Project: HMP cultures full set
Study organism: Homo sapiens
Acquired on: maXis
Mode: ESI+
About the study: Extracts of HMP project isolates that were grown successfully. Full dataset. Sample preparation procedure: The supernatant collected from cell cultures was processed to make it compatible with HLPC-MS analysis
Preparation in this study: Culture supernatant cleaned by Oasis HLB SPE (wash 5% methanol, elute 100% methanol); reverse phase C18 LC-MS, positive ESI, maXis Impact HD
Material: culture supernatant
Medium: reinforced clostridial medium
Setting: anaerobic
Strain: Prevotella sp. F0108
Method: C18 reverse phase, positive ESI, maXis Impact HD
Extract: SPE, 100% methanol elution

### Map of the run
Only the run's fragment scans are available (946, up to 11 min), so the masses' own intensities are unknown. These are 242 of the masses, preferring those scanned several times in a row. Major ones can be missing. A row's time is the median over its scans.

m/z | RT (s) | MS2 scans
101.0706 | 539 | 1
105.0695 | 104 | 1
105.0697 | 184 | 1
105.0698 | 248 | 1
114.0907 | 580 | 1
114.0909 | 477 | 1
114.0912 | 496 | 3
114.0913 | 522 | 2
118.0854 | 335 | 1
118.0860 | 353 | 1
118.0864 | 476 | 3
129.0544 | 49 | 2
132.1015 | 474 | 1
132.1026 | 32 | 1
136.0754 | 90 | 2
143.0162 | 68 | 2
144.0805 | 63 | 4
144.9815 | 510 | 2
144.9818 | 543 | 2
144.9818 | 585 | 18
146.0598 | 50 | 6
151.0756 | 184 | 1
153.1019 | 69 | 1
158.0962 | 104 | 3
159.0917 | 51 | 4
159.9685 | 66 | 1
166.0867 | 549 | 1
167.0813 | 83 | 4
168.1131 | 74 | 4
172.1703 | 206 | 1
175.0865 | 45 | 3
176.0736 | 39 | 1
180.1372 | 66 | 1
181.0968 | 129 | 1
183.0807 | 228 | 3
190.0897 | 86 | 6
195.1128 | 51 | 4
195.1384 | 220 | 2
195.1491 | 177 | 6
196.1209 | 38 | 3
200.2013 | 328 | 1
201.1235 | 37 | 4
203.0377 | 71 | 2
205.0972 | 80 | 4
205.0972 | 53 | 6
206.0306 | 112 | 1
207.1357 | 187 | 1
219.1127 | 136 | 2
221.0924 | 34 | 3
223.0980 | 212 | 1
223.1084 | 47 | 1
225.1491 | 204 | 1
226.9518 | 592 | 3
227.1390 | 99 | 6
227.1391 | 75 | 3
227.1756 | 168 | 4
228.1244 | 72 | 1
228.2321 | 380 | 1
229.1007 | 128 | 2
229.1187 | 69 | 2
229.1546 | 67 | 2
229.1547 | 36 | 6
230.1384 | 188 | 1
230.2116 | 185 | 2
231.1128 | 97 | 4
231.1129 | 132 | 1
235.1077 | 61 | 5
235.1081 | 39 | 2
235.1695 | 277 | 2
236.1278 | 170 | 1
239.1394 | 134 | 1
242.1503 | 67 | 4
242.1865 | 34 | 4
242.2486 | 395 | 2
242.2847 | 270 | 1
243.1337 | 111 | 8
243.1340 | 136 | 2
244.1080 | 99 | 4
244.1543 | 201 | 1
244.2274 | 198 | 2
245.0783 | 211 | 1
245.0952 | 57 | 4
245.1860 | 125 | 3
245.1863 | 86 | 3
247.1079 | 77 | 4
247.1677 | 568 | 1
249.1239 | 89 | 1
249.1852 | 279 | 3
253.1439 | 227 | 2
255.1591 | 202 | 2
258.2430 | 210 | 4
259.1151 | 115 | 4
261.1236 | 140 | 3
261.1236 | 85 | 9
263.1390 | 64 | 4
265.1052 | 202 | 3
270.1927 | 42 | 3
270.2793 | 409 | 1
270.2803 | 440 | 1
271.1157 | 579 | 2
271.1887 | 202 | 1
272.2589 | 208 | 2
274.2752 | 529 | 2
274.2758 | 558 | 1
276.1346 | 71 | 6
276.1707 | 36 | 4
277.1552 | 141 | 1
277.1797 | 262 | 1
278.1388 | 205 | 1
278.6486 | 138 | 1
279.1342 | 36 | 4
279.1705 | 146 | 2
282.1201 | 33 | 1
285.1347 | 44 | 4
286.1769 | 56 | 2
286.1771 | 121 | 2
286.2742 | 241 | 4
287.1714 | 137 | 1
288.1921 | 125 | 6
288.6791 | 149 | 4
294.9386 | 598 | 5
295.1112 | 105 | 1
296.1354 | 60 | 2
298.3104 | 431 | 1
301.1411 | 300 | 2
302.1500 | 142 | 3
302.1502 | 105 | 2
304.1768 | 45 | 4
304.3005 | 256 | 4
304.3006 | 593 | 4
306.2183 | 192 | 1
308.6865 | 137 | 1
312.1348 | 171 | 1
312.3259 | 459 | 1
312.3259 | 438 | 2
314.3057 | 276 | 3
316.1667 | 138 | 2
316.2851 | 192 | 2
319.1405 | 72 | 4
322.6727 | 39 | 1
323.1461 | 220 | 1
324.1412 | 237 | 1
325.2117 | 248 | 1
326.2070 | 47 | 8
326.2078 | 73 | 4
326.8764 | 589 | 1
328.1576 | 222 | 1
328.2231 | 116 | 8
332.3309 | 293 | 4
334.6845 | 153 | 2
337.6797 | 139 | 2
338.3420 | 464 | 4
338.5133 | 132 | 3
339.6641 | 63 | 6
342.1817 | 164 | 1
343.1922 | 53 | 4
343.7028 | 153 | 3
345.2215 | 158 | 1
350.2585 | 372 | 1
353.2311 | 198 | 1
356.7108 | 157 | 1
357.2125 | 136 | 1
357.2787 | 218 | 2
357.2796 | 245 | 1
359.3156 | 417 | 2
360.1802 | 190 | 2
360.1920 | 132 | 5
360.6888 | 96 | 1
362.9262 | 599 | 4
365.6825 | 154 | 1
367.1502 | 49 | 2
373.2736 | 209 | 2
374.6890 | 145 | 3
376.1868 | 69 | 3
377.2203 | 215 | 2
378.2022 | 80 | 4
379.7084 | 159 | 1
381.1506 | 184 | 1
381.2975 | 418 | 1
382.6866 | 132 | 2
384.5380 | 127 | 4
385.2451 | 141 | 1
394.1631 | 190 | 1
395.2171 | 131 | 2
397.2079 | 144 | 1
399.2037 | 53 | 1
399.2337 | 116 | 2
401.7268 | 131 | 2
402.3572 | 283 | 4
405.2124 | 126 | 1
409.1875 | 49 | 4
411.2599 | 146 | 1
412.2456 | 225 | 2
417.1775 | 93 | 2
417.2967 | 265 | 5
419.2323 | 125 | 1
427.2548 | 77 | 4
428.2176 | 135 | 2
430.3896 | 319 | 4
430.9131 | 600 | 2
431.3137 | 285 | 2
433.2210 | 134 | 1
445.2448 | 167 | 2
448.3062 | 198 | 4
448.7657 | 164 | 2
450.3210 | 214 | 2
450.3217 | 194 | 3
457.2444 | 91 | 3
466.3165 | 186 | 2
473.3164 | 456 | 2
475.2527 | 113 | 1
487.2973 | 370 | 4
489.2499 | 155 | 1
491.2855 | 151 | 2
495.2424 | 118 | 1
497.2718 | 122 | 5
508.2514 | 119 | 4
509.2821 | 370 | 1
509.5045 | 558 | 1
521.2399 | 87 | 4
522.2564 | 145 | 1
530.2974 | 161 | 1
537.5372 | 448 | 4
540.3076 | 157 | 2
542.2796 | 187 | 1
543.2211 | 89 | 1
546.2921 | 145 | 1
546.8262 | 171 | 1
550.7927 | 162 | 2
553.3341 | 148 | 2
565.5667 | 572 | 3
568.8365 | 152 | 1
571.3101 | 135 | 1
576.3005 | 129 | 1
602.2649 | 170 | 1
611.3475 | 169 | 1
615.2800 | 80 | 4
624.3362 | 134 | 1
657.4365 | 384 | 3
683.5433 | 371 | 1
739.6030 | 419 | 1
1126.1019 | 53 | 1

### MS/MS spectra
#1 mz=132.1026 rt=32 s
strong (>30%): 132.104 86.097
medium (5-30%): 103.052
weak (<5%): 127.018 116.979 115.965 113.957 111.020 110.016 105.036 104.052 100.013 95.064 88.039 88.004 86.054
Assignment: Tentatively Leucine, CC(C)CC(N)C(=O)O or a related isomer (C6H13NO2, [M+H]+). Confidence 0.54. Class: Carboxylic acids and derivatives. This scan alone may not settle the call.
Peak formulas, by exact mass:
- 86.097 C5H12N+ (loss of CH2O2)

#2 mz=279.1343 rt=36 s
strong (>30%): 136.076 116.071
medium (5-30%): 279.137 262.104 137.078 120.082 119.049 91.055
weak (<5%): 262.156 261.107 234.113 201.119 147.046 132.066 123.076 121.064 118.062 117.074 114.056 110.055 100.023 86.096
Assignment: tyrosyl-proline, C14H18N2O4, [M+H]+, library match (level 2). SMILES NC(Cc1ccc(O)cc1)C(=O)N1CCCC1C(=O)O. Class: Carboxylic acids and derivatives.
Peak formulas, by exact mass:
- 86.096 C5H12N+ (loss of C9H7NO4)
- 91.055 C7H7+ benzyl/tropylium
- 116.071 C5H10NO2+ (loss of C9H9NO2)
- 119.049 C8H7O+ (loss of C6H12N2O3)
- 120.082 C8H10N+ phenylalanine immonium
- 121.064 C8H9O+ (loss of C6H10N2O3)
- 136.076 C8H10NO+ tyrosine immonium
- 234.113 C13H16NO3+ (loss of CH3NO)
- 279.137 precursor

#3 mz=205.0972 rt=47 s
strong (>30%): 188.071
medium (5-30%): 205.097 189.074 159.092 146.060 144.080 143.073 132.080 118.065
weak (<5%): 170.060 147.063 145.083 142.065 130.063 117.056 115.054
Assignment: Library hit: Tryptophan; C11H12N2O2; [M+H]+; NC(Cc1c[nH]c2ccccc12)C(=O)O. The isomer O=C(O)CNCc1c[nH]c2ccccc12 fits about as well. Belongs to Organoheterocyclic compounds > Indoles and derivatives.
Peak formulas, by exact mass:
- 115.054 C9H7+ (loss of C2H6N2O2)
- 118.065 C8H8N+ (loss of C3H5NO2)
- 132.080 C9H10N+ (loss of C2H3NO2)
- 142.065 C10H8N+ (loss of CH5NO2)
- 144.080 C10H10N+ (loss of CH3NO2)
- 146.060 C9H8NO+ (loss of C2H5NO)
- 159.092 C10H11N2+ (loss of CH2O2)
- 170.060 C11H8NO+ (loss of H2O + NH3)
- 188.071 C11H10NO2+ (loss of NH3)
- 205.097 precursor

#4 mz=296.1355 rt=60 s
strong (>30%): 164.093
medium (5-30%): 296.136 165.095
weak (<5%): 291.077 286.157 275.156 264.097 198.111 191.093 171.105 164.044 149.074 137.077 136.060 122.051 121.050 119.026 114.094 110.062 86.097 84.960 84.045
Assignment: Tentatively N6,N6-Dimethyladenosine, CN(C)c1ncnc2c1ncn2C1OC(CO)C(O)C1O or a related isomer (C12H17N5O4, [M+H]+). Confidence 0.63. Class: Purine nucleosides.
Peak formulas, by exact mass:
- 86.097 C5H12N+
- 164.093 C7H10N5+ (loss of C5H8O4)
- 296.136 precursor

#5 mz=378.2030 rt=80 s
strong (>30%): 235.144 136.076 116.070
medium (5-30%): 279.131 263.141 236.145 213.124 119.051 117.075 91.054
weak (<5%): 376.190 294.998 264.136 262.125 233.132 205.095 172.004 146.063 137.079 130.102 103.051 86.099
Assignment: Tentatively Tyr-Val-Pro, CC(C)C(NC(=O)C(N)Cc1ccc(O)cc1)C(=O)N1CCCC1C(=O)O or a related isomer (C19H27N3O5, [M+H]+). Confidence 0.68. Class: Carboxylic acids and derivatives.
Peak formulas, by exact mass:
- 91.054 C7H7+
- 116.070 C5H10NO2+
- 136.076 C8H10NO+
- 213.124 C10H17N2O3+ (loss of C9H11NO2)
- 233.132 C18H17+
- 235.144 C13H19N2O2+ (loss of C6H9NO3)
- 263.141 C17H17N3+•

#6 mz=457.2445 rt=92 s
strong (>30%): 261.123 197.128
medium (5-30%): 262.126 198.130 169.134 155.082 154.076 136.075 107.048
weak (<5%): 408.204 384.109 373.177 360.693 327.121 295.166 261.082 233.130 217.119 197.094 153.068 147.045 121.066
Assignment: Tentatively Mabetailiamide, CC(C)C1NC(=O)C2CCCN2C(=O)C(Cc2ccc(O)cc2)NC(=O)C2CCCN2C1=O or a related isomer (C24H32N4O5, [M+H]+). Confidence 0.58. Class: Carboxylic acids and derivatives.
Peak formulas, by exact mass:
- 136.075 C8H10NO+
- 155.082 C7H11N2O2+
- 169.134 C9H17N2O+
- 197.128 C10H17N2O2+
- 233.130 C13H17N2O2+
- 261.123 C14H17N2O3+ (loss of C10H16N2O2)

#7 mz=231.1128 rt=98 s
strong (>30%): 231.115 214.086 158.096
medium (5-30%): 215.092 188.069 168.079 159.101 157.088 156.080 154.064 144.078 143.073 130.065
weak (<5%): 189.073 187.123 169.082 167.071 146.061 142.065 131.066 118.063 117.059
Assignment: Tetrahydroharman-3-carboxylic acid, C13H14N2O2, [M+H]+, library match (level 2). SMILES c12ccccc1[nH]c1c2CC(C(=O)O)NC1C. Compound class: Alkaloids and derivatives / Harmala alkaloids.
Peak formulas, by exact mass:
- 130.065 C9H8N+ indolylmethyl (quinolinium)
- 142.065 C10H8N+ (loss of C3H7NO2)
- 143.073 C10H9N+•
- 154.064 C11H8N+ (loss of C2H7NO2)
- 156.080 C11H10N+ (loss of C2H5NO2)
- 158.096 C11H12N+ (loss of C2H3NO2)
- 187.123 C12H15N2+ (loss of CO2)
- 214.086 C13H12NO2+ (loss of NH3)
- 231.115 precursor

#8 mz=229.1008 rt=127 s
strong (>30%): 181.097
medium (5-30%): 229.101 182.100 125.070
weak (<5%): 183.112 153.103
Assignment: Tentatively cyclo(methionylpropyl), CSCCC1NC(=O)C2CCCN2C1=O or a related isomer (C10H16N2O2S, [M+H]+). Confidence 0.60.
Peak formulas, by exact mass:
- 125.070 C6H9N2O+ (loss of C4H8OS)
- 181.097 C9H13N2O2+ (loss of CH4S)
- 229.101 precursor

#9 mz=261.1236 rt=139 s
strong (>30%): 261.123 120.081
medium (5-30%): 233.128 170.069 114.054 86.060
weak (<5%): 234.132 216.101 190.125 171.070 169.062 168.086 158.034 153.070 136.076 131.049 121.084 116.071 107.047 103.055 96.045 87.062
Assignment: Formula C14H16N2O3, ion [M+H]+. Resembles cyclo(Phe-4-Hyp) (O=C1NC(Cc2ccccc2)C(=O)N2CC(O)CC12) but not peak for peak; possibly an isomer. Belongs to Organic acids and derivatives > Carboxylic acids and derivatives.
Peak formulas, by exact mass:
- 103.055 C8H7+ (loss of C6H10N2O3)
- 114.054 C5H8NO2+ (loss of C9H9NO)
- 120.081 C8H10N+ (loss of C6H7NO3)
- 131.049 C9H7O+ (loss of C5H10N2O2)
- 170.069 C7H10N2O3+•
- 233.128 C13H17N2O2+ (loss of CO)
- 261.123 precursor

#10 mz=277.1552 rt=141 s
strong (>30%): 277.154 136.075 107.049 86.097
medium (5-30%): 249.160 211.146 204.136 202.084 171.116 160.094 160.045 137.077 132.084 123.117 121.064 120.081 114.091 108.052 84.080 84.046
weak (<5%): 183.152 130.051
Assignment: Tentative: Cyclo(Tyr-Leu) (C15H20N2O3, [M+H]+), CC(C)CC1NC(=O)C(Cc2ccc(O)cc2)NC1=O, or a close isomer. Class: Organic acids and derivatives / Carboxylic acids and derivatives.
Peak formulas, by exact mass:
- 84.080 C5H10N+ (loss of C10H11NO3)
- 86.097 C5H12N+ (loss of C10H9NO3)
- 107.049 C7H7O+ (loss of C8H14N2O2)
- 114.091 C6H12NO+ (loss of C9H9NO2)
- 121.064 C8H9O+ (loss of C7H12N2O2)
- 136.075 C8H10NO+ (loss of C7H11NO2)
- 171.116 C13H15+ (loss of C2H6N2O3)
- 249.160 C14H21N2O2+ (loss of CO)
- 277.154 precursor

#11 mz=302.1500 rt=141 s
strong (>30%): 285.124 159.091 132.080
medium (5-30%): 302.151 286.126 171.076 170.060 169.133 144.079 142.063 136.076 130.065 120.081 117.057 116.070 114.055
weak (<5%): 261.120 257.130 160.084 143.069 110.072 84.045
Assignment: C16H19N3O3, [M+H]+: trp-pro or an isomer (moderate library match). NC(Cc1c[nH]c2ccccc12)C(=O)N1CCCC1C(=O)O. (Organic acids and derivatives > Carboxylic acids and derivatives).
Peak formulas, by exact mass:
- 132.080 C9H10N+ (loss of C7H10N2O3)
- 159.091 C10H11N2+ (loss of C6H9NO3)
- 170.060 C11H8NO+ (loss of C5H12N2O2)
- 257.130 C15H17N2O2+ (loss of CH3NO)
- 285.124 C16H17N2O3+ (loss of NH3)
- 302.151 precursor

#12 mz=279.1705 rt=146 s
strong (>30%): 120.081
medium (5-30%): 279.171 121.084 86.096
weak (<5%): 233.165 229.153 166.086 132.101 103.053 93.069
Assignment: [M+H]+ of H-Phe-Leu-OH (C15H22N2O3); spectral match. CC(C)CC(NC(=O)C(N)Cc1ccccc1)C(=O)O Could also be Phenylalanylisoleucine (CCC(C)C(NC(=O)C(N)Cc1ccccc1)C(=O)O). (Organic acids and derivatives > Carboxylic acids and derivatives).
Peak formulas, by exact mass:
- 86.096 C5H12N+ (loss of C10H11NO3)
- 103.053 C8H7+ (loss of C7H16N2O3)
- 120.081 C8H10N+ (loss of C7H13NO3)
- 132.101 C6H14NO2+ (loss of C9H9NO)
- 233.165 C14H21N2O+ (loss of CH2O2)
- 279.171 precursor

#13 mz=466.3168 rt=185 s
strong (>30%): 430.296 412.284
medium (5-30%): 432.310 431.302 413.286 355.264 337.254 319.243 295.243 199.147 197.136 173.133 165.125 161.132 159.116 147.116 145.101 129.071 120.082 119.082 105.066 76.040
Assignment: Tentative: glycohyocholic acid (C26H43NO6, [M+H]+), CC(CCC(=O)NCC(=O)O)C1CCC2C3C(O)C(O)C4CC(O)CCC4(C)C3CCC12C, or a close isomer. The isomer glycocholic acid (CC(CCC(=O)NCC(=O)O)C1CCC2C3C(O)CC4CC(O)CCC4(C)C3CC(O)C12C) fits about as well. (Lipids and lipid-like molecules > Steroids and steroid derivatives).
Peak formulas, by exact mass:
- 76.040 C2H6NO2+
- 319.243 C24H31+
- 337.254 C24H33O+
- 355.264 C24H35O2+
- 412.284 C26H38NO3+ (loss of 3 H2O)
- 430.296 C26H40NO4+ (loss of 2 H2O)

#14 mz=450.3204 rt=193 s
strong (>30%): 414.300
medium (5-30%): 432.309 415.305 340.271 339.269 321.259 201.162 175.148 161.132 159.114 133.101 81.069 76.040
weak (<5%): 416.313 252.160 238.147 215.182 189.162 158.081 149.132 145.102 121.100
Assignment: [M+H]+ of C26H43NO5. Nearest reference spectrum Glycoursodeoxycholic acid, CC(CCC(=O)NCC(=O)O)C1CCC2C3C(O)CC4CC(O)CCC4(C)C3CCC12C; the fit is partial, so an isomer is as likely. Could also be glycodeoxycholic acid (CC(CCC(=O)NCC(=O)O)C1CCC2C3CCC4CC(O)CCC4(C)C3CC(O)C12C). Compound class: Lipids and lipid-like molecules / Steroids and steroid derivatives.
Peak formulas, by exact mass:
- 158.081 C7H12NO3+
- 161.132 C12H17+
- 175.148 C13H19+
- 252.160 C14H22NO3+ (loss of C12H22O2)
- 321.259 C24H33+
- 339.269 C24H35O+
- 414.300 C26H40NO3+ (loss of 2 H2O)
- 432.309 C26H42NO4+ (loss of H2O)

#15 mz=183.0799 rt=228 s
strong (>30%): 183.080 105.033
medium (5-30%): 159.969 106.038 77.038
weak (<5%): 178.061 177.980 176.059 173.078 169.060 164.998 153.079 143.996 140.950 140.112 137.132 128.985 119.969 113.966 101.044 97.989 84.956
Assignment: [M+H]+ of C13H10O, probably Benzophenone, O=C(c1ccccc1)c1ccccc1. Confidence 0.87. Class: Benzene and substituted derivatives. This scan alone may not settle the call.
Structure candidates for C13H10O [M+H]+, most likely first:
- 0.87 Benzophenone, O=C(c1ccccc1)c1ccccc1
- 0.13 not listed
Peak formulas, by exact mass:
- 77.038 C6H5+ phenyl
- 105.033 C7H5O+ benzoyl
- 183.080 precursor

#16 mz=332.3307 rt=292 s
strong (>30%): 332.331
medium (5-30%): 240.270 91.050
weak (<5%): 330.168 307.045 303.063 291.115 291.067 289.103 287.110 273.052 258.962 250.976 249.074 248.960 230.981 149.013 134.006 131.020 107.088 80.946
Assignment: Benzyl-dimethyl-tetradecylammonium, CCCCCCCCCCCCCC[N+](C)(C)Cc1ccccc1 or a close isomer (C23H42N, [M]+).

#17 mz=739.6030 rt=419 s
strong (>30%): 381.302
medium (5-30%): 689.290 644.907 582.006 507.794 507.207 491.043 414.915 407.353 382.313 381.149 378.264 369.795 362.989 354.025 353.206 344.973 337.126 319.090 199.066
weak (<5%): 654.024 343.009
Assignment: Probably MG 18:0, C21H42O4, as [2M+Na]+. This ion alone may not settle the call. Confidence 0.81.
Peak formulas, by exact mass:
- 381.302 C23H41O4+
- 407.353 C24H48NaO3+

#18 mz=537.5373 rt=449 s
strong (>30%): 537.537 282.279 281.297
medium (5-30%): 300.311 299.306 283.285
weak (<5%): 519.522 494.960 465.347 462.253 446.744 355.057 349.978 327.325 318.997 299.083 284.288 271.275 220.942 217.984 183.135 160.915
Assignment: Tentatively N-[2-(hexadecanoylamino)ethyl]hexadecanamide, CCCCCCCCCCCCCCCC(=O)NCCNC(=O)CCCCCCCCCCCCCCC or a related isomer (C34H68N2O2, [M+H]+). Confidence 0.66. Class: Fatty Acyls.
Peak formulas, by exact mass:
- 281.297 C18H37N2+
- 282.279 C18H36NO+
- 299.306 C18H39N2O+
- 537.537 precursor

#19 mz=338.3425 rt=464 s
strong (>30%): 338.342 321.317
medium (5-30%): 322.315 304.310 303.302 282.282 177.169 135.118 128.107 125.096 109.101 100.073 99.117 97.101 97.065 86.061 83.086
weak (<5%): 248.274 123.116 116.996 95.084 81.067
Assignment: A weak lead: FA 22:1 amide, C22H43NO, [M+H]+. Confidence 0.60.
Peak formulas, by exact mass:
- 83.086 C6H11+
- 86.061 C4H8NO+
- 97.065 C6H9O+
- 97.101 C7H13+
- 99.117 C7H15+
- 109.101 C8H13+
- 123.116 C9H15+
- 125.096 C8H13O+
- 128.107 C7H14NO+
- 303.302 C22H39+ (loss of H2O + NH3)
- 321.317 C22H41O+ (loss of NH3)
- 338.342 precursor

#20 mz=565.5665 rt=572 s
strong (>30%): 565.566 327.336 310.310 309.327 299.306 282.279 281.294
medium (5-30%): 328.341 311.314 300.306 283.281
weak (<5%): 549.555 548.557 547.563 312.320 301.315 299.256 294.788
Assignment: Likely N-[2-(hexadecanoylamino)ethyl]octadecanamide, CCCCCCCCCCCCCCCCCC(=O)NCCNC(=O)CCCCCCCCCCCCCCC or a close isomer (C36H72N2O2, [M+H]+). Confidence 0.73. Class: Fatty Acyls.
Peak formulas, by exact mass:
- 281.294 C18H37N2+
- 282.279 C18H36NO+
- 299.306 C18H39N2O+
- 309.327 C20H41N2+
- 310.310 C20H40NO+
- 327.336 C20H43N2O+
- 565.566 precursor

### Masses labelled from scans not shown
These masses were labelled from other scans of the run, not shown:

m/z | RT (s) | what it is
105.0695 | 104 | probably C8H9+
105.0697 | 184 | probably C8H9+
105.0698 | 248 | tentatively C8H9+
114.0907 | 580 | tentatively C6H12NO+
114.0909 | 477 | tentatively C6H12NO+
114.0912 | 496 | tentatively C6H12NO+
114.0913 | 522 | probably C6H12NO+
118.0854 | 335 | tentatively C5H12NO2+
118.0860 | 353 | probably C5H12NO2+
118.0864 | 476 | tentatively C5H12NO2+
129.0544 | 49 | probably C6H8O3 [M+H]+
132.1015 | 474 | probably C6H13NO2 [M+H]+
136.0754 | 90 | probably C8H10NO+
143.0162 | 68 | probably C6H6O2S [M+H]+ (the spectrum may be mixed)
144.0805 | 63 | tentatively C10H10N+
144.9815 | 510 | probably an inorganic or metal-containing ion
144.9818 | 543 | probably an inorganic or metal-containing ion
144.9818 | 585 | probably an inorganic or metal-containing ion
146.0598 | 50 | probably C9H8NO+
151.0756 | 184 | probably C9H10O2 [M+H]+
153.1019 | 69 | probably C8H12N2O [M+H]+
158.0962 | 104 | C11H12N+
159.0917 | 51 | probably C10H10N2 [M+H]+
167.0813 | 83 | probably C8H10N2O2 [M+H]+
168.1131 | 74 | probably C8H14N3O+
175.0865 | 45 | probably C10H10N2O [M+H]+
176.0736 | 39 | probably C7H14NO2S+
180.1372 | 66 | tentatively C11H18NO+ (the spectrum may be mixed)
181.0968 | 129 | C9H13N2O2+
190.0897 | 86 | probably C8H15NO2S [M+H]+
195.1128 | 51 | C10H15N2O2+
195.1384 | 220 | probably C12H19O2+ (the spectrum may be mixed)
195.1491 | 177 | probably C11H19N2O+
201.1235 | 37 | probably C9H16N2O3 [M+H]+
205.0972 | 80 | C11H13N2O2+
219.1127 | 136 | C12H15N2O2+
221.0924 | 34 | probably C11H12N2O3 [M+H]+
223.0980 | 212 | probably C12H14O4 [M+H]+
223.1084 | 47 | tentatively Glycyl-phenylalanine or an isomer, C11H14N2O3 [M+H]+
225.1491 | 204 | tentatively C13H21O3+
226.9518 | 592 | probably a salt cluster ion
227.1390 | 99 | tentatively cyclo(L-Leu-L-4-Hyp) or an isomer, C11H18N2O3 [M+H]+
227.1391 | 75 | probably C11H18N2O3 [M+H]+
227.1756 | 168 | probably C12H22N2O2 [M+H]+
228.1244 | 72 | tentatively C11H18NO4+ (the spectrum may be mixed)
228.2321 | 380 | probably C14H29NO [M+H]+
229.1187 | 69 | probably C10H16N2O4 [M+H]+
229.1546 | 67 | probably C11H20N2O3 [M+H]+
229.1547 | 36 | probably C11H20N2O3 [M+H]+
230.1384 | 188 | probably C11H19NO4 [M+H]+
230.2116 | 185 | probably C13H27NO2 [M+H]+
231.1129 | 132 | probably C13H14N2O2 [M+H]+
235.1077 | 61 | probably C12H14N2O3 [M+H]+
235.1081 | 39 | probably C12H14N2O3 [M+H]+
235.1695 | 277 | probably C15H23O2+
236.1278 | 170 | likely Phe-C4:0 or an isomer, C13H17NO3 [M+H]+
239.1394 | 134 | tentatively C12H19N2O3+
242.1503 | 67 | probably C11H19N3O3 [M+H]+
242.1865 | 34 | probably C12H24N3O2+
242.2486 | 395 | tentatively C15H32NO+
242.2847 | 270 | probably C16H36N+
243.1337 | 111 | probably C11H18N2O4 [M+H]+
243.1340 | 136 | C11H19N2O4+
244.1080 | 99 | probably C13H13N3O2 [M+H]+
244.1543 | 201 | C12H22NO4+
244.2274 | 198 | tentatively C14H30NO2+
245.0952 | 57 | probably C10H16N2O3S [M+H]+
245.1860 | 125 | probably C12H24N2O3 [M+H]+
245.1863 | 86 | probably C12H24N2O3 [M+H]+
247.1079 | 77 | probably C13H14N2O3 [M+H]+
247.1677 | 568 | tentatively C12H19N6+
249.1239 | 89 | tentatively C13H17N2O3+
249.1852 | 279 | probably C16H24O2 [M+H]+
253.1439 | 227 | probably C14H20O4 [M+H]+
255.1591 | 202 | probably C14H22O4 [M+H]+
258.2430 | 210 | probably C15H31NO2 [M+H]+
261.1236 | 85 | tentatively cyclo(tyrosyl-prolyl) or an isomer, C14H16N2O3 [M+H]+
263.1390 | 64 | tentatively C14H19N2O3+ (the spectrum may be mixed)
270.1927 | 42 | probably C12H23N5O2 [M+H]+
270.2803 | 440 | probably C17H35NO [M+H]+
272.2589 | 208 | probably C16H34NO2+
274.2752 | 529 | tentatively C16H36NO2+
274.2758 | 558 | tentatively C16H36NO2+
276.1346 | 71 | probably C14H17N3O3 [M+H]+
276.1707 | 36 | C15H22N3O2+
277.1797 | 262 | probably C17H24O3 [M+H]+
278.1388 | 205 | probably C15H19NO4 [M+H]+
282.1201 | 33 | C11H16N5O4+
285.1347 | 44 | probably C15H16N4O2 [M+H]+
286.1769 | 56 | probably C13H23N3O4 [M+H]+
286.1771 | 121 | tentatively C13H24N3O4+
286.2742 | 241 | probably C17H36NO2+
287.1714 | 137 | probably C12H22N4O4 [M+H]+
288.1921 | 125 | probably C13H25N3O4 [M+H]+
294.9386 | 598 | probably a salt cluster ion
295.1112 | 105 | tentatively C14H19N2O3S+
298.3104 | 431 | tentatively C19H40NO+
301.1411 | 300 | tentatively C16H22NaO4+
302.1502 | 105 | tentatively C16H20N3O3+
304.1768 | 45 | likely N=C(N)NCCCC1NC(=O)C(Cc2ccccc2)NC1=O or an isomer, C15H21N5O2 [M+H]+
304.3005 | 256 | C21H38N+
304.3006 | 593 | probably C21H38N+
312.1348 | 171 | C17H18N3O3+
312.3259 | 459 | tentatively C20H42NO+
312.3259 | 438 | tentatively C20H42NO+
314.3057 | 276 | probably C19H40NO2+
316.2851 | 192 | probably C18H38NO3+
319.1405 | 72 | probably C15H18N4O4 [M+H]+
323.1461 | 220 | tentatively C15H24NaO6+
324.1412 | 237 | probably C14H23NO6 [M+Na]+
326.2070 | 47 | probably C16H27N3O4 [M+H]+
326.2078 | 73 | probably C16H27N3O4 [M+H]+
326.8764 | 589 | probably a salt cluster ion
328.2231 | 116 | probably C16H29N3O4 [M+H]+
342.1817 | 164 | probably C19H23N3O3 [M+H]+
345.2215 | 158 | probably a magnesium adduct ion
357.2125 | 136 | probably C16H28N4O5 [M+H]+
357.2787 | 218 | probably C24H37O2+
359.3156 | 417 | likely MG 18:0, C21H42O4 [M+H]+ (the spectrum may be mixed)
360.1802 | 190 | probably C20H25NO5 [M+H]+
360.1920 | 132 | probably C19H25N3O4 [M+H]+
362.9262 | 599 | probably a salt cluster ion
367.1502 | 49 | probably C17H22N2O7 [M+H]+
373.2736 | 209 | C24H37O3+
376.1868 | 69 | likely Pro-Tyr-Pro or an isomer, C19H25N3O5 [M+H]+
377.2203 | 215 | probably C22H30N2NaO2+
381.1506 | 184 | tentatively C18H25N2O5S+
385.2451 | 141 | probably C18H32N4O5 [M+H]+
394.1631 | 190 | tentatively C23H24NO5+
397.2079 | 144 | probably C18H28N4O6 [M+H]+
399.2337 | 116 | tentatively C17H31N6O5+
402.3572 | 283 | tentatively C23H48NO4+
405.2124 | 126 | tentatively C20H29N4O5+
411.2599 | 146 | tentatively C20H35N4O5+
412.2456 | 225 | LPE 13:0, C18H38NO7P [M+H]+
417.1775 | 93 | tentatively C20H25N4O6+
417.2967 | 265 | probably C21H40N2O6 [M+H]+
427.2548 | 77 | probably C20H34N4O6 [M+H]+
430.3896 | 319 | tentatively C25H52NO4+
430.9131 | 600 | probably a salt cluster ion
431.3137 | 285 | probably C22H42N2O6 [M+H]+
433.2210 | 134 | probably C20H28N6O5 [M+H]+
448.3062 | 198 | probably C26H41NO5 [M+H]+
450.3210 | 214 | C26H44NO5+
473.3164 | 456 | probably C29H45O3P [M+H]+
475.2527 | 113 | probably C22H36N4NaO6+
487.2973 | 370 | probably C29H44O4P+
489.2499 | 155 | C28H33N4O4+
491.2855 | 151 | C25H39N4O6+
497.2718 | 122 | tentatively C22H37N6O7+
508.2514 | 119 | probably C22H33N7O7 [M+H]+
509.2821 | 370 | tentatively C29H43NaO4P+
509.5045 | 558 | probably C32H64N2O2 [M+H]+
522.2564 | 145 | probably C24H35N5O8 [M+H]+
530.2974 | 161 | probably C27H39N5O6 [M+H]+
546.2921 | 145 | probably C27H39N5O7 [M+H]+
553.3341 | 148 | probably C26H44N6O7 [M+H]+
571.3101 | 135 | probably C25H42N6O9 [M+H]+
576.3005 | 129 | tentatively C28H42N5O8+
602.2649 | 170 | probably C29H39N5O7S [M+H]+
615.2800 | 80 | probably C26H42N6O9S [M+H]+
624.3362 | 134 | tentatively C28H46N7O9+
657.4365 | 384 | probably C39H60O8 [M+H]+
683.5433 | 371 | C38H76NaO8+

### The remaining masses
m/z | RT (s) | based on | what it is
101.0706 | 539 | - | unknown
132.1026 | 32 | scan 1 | tentatively Leucine or an isomer, C6H13NO2 [M+H]+
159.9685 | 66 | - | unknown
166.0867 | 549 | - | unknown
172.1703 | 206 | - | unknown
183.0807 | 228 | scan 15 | likely Benzophenone, C13H10O [M+H]+, usually a lab contaminant
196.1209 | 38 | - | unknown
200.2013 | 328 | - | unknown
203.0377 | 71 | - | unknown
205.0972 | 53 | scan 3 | putatively Tryptophan or an isomer, C11H12N2O2 [M+H]+
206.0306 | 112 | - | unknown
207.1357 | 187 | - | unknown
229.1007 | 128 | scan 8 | tentatively cyclo(methionylpropyl) or an isomer, C10H16N2O2S [M+H]+
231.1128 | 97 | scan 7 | putatively Tetrahydroharman-3-carboxylic acid, C13H14N2O2 [M+H]+
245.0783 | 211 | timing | probably [M+Na]+ of the molecule that gives 223.0980 (C12H14O4)
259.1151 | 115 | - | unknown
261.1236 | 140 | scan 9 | tentatively cyclo(Phe-4-Hyp) or an isomer, C14H16N2O3 [M+H]+
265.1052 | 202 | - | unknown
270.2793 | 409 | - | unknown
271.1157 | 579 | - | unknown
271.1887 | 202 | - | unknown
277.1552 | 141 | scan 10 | tentatively Cyclo(Tyr-Leu) or an isomer, C15H20N2O3 [M+H]+
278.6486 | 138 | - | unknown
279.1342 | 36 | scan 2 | putatively tyrosyl-proline, C14H18N2O4 [M+H]+
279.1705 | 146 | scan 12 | putatively H-Phe-Leu-OH or an isomer, C15H22N2O3 [M+H]+
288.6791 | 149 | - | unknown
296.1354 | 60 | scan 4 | tentatively N6,N6-Dimethyladenosine or an isomer, C12H17N5O4 [M+H]+
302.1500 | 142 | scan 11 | tentatively trp-pro or an isomer, C16H19N3O3 [M+H]+
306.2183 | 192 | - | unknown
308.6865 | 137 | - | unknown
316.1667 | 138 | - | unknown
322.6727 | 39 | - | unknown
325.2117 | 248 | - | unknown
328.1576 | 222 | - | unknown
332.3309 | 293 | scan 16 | likely Benzyl-dimethyl-tetradecylammonium or an isomer, C23H42N [M]+, usually a lab contaminant
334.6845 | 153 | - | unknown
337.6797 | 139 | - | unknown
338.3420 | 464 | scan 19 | tentatively FA 22:1 amide, C22H43NO [M+H]+, usually a lab contaminant
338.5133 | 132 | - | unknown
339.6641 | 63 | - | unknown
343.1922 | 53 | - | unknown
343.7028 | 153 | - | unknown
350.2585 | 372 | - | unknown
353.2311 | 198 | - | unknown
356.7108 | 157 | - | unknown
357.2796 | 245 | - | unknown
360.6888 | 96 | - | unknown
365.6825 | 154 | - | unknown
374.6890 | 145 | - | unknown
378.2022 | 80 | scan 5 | tentatively Tyr-Val-Pro or an isomer, C19H27N3O5 [M+H]+
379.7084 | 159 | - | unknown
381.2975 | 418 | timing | probably [M+Na]+ of the molecule that gives 359.3156 (likely MG 18:0)
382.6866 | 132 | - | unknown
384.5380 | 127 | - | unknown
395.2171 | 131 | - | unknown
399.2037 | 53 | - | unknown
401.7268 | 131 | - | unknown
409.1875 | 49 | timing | probably [2M+H]+ of the molecule that gives 205.0972 (putatively Tryptophan or an isomer)
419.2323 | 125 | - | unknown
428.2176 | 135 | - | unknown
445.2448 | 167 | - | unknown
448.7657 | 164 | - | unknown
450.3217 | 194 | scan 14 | tentatively Glycoursodeoxycholic acid or an isomer, C26H43NO5 [M+H]+
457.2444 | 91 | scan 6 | tentatively Mabetailiamide or an isomer, C24H32N4O5 [M+H]+
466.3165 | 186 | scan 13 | tentatively glycohyocholic acid or an isomer, C26H43NO6 [M+H]+
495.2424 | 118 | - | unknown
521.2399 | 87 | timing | probably [2M+H]+ of the molecule that gives 261.1236 (tentatively cyclo(tyrosyl-prolyl) or an isomer)
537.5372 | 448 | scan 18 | tentatively N-[2-(hexadecanoylamino)ethyl]hexadecanamide or an isomer, C34H68N2O2 [M+H]+, usually a lab contaminant
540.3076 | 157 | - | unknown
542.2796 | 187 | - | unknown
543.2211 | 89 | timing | probably [2M+Na]+ of the molecule that gives 261.1236 (tentatively cyclo(tyrosyl-prolyl) or an isomer)
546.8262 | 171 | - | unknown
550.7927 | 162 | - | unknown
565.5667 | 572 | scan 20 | likely N-[2-(hexadecanoylamino)ethyl]octadecanamide or an isomer, C36H72N2O2 [M+H]+, usually a lab contaminant
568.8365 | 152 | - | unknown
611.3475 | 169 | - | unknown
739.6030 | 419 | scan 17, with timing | probably [2M+Na]+ of the molecule that gives 359.3156 (likely MG 18:0)
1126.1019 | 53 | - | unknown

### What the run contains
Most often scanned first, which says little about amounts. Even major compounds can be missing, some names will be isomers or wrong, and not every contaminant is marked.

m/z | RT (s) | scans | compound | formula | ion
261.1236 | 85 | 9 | tentatively cyclo(tyrosyl-prolyl) or an isomer | C14H16N2O3 | [M+H]+
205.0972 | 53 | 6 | putatively Tryptophan or an isomer | C11H12N2O2 | [M+H]+
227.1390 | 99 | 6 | tentatively cyclo(L-Leu-L-4-Hyp) or an isomer | C11H18N2O3 | [M+H]+
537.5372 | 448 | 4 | tentatively N-[2-(hexadecanoylamino)ethyl]hexadecanamide or an isomer, usually a lab contaminant | C34H68N2O2 | [M+H]+
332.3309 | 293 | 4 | likely Benzyl-dimethyl-tetradecylammonium or an isomer, usually a lab contaminant | C23H42N | [M]+
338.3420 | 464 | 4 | tentatively FA 22:1 amide, usually a lab contaminant | C22H43NO | [M+H]+
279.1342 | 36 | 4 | putatively tyrosyl-proline | C14H18N2O4 | [M+H]+
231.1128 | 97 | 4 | putatively Tetrahydroharman-3-carboxylic acid | C13H14N2O2 | [M+H]+
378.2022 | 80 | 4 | tentatively Tyr-Val-Pro or an isomer | C19H27N3O5 | [M+H]+
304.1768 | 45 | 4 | likely N=C(N)NCCCC1NC(=O)C(Cc2ccccc2)NC1=O or an isomer | C15H21N5O2 | [M+H]+
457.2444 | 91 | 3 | tentatively Mabetailiamide or an isomer | C24H32N4O5 | [M+H]+
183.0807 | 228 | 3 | likely Benzophenone, usually a lab contaminant | C13H10O | [M+H]+
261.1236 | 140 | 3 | tentatively cyclo(Phe-4-Hyp) or an isomer | C14H16N2O3 | [M+H]+
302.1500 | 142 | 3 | tentatively trp-pro or an isomer | C16H19N3O3 | [M+H]+
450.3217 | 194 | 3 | tentatively Glycoursodeoxycholic acid or an isomer | C26H43NO5 | [M+H]+
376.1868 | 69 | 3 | likely Pro-Tyr-Pro or an isomer | C19H25N3O5 | [M+H]+
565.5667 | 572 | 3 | likely N-[2-(hexadecanoylamino)ethyl]octadecanamide or an isomer, usually a lab contaminant | C36H72N2O2 | [M+H]+
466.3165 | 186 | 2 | tentatively glycohyocholic acid or an isomer | C26H43NO6 | [M+H]+
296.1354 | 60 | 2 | tentatively N6,N6-Dimethyladenosine or an isomer | C12H17N5O4 | [M+H]+
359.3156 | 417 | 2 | likely MG 18:0 (the spectrum may be mixed) | C21H42O4 | [M+H]+
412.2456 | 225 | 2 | LPE 13:0 | C18H38NO7P | [M+H]+
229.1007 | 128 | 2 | tentatively cyclo(methionylpropyl) or an isomer | C10H16N2O2S | [M+H]+
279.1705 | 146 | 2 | putatively H-Phe-Leu-OH or an isomer | C15H22N2O3 | [M+H]+
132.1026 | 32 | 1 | tentatively Leucine or an isomer | C6H13NO2 | [M+H]+
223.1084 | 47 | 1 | tentatively Glycyl-phenylalanine or an isomer | C11H14N2O3 | [M+H]+
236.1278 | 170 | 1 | likely Phe-C4:0 or an isomer | C13H17NO3 | [M+H]+
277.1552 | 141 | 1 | tentatively Cyclo(Tyr-Leu) or an isomer | C15H20N2O3 | [M+H]+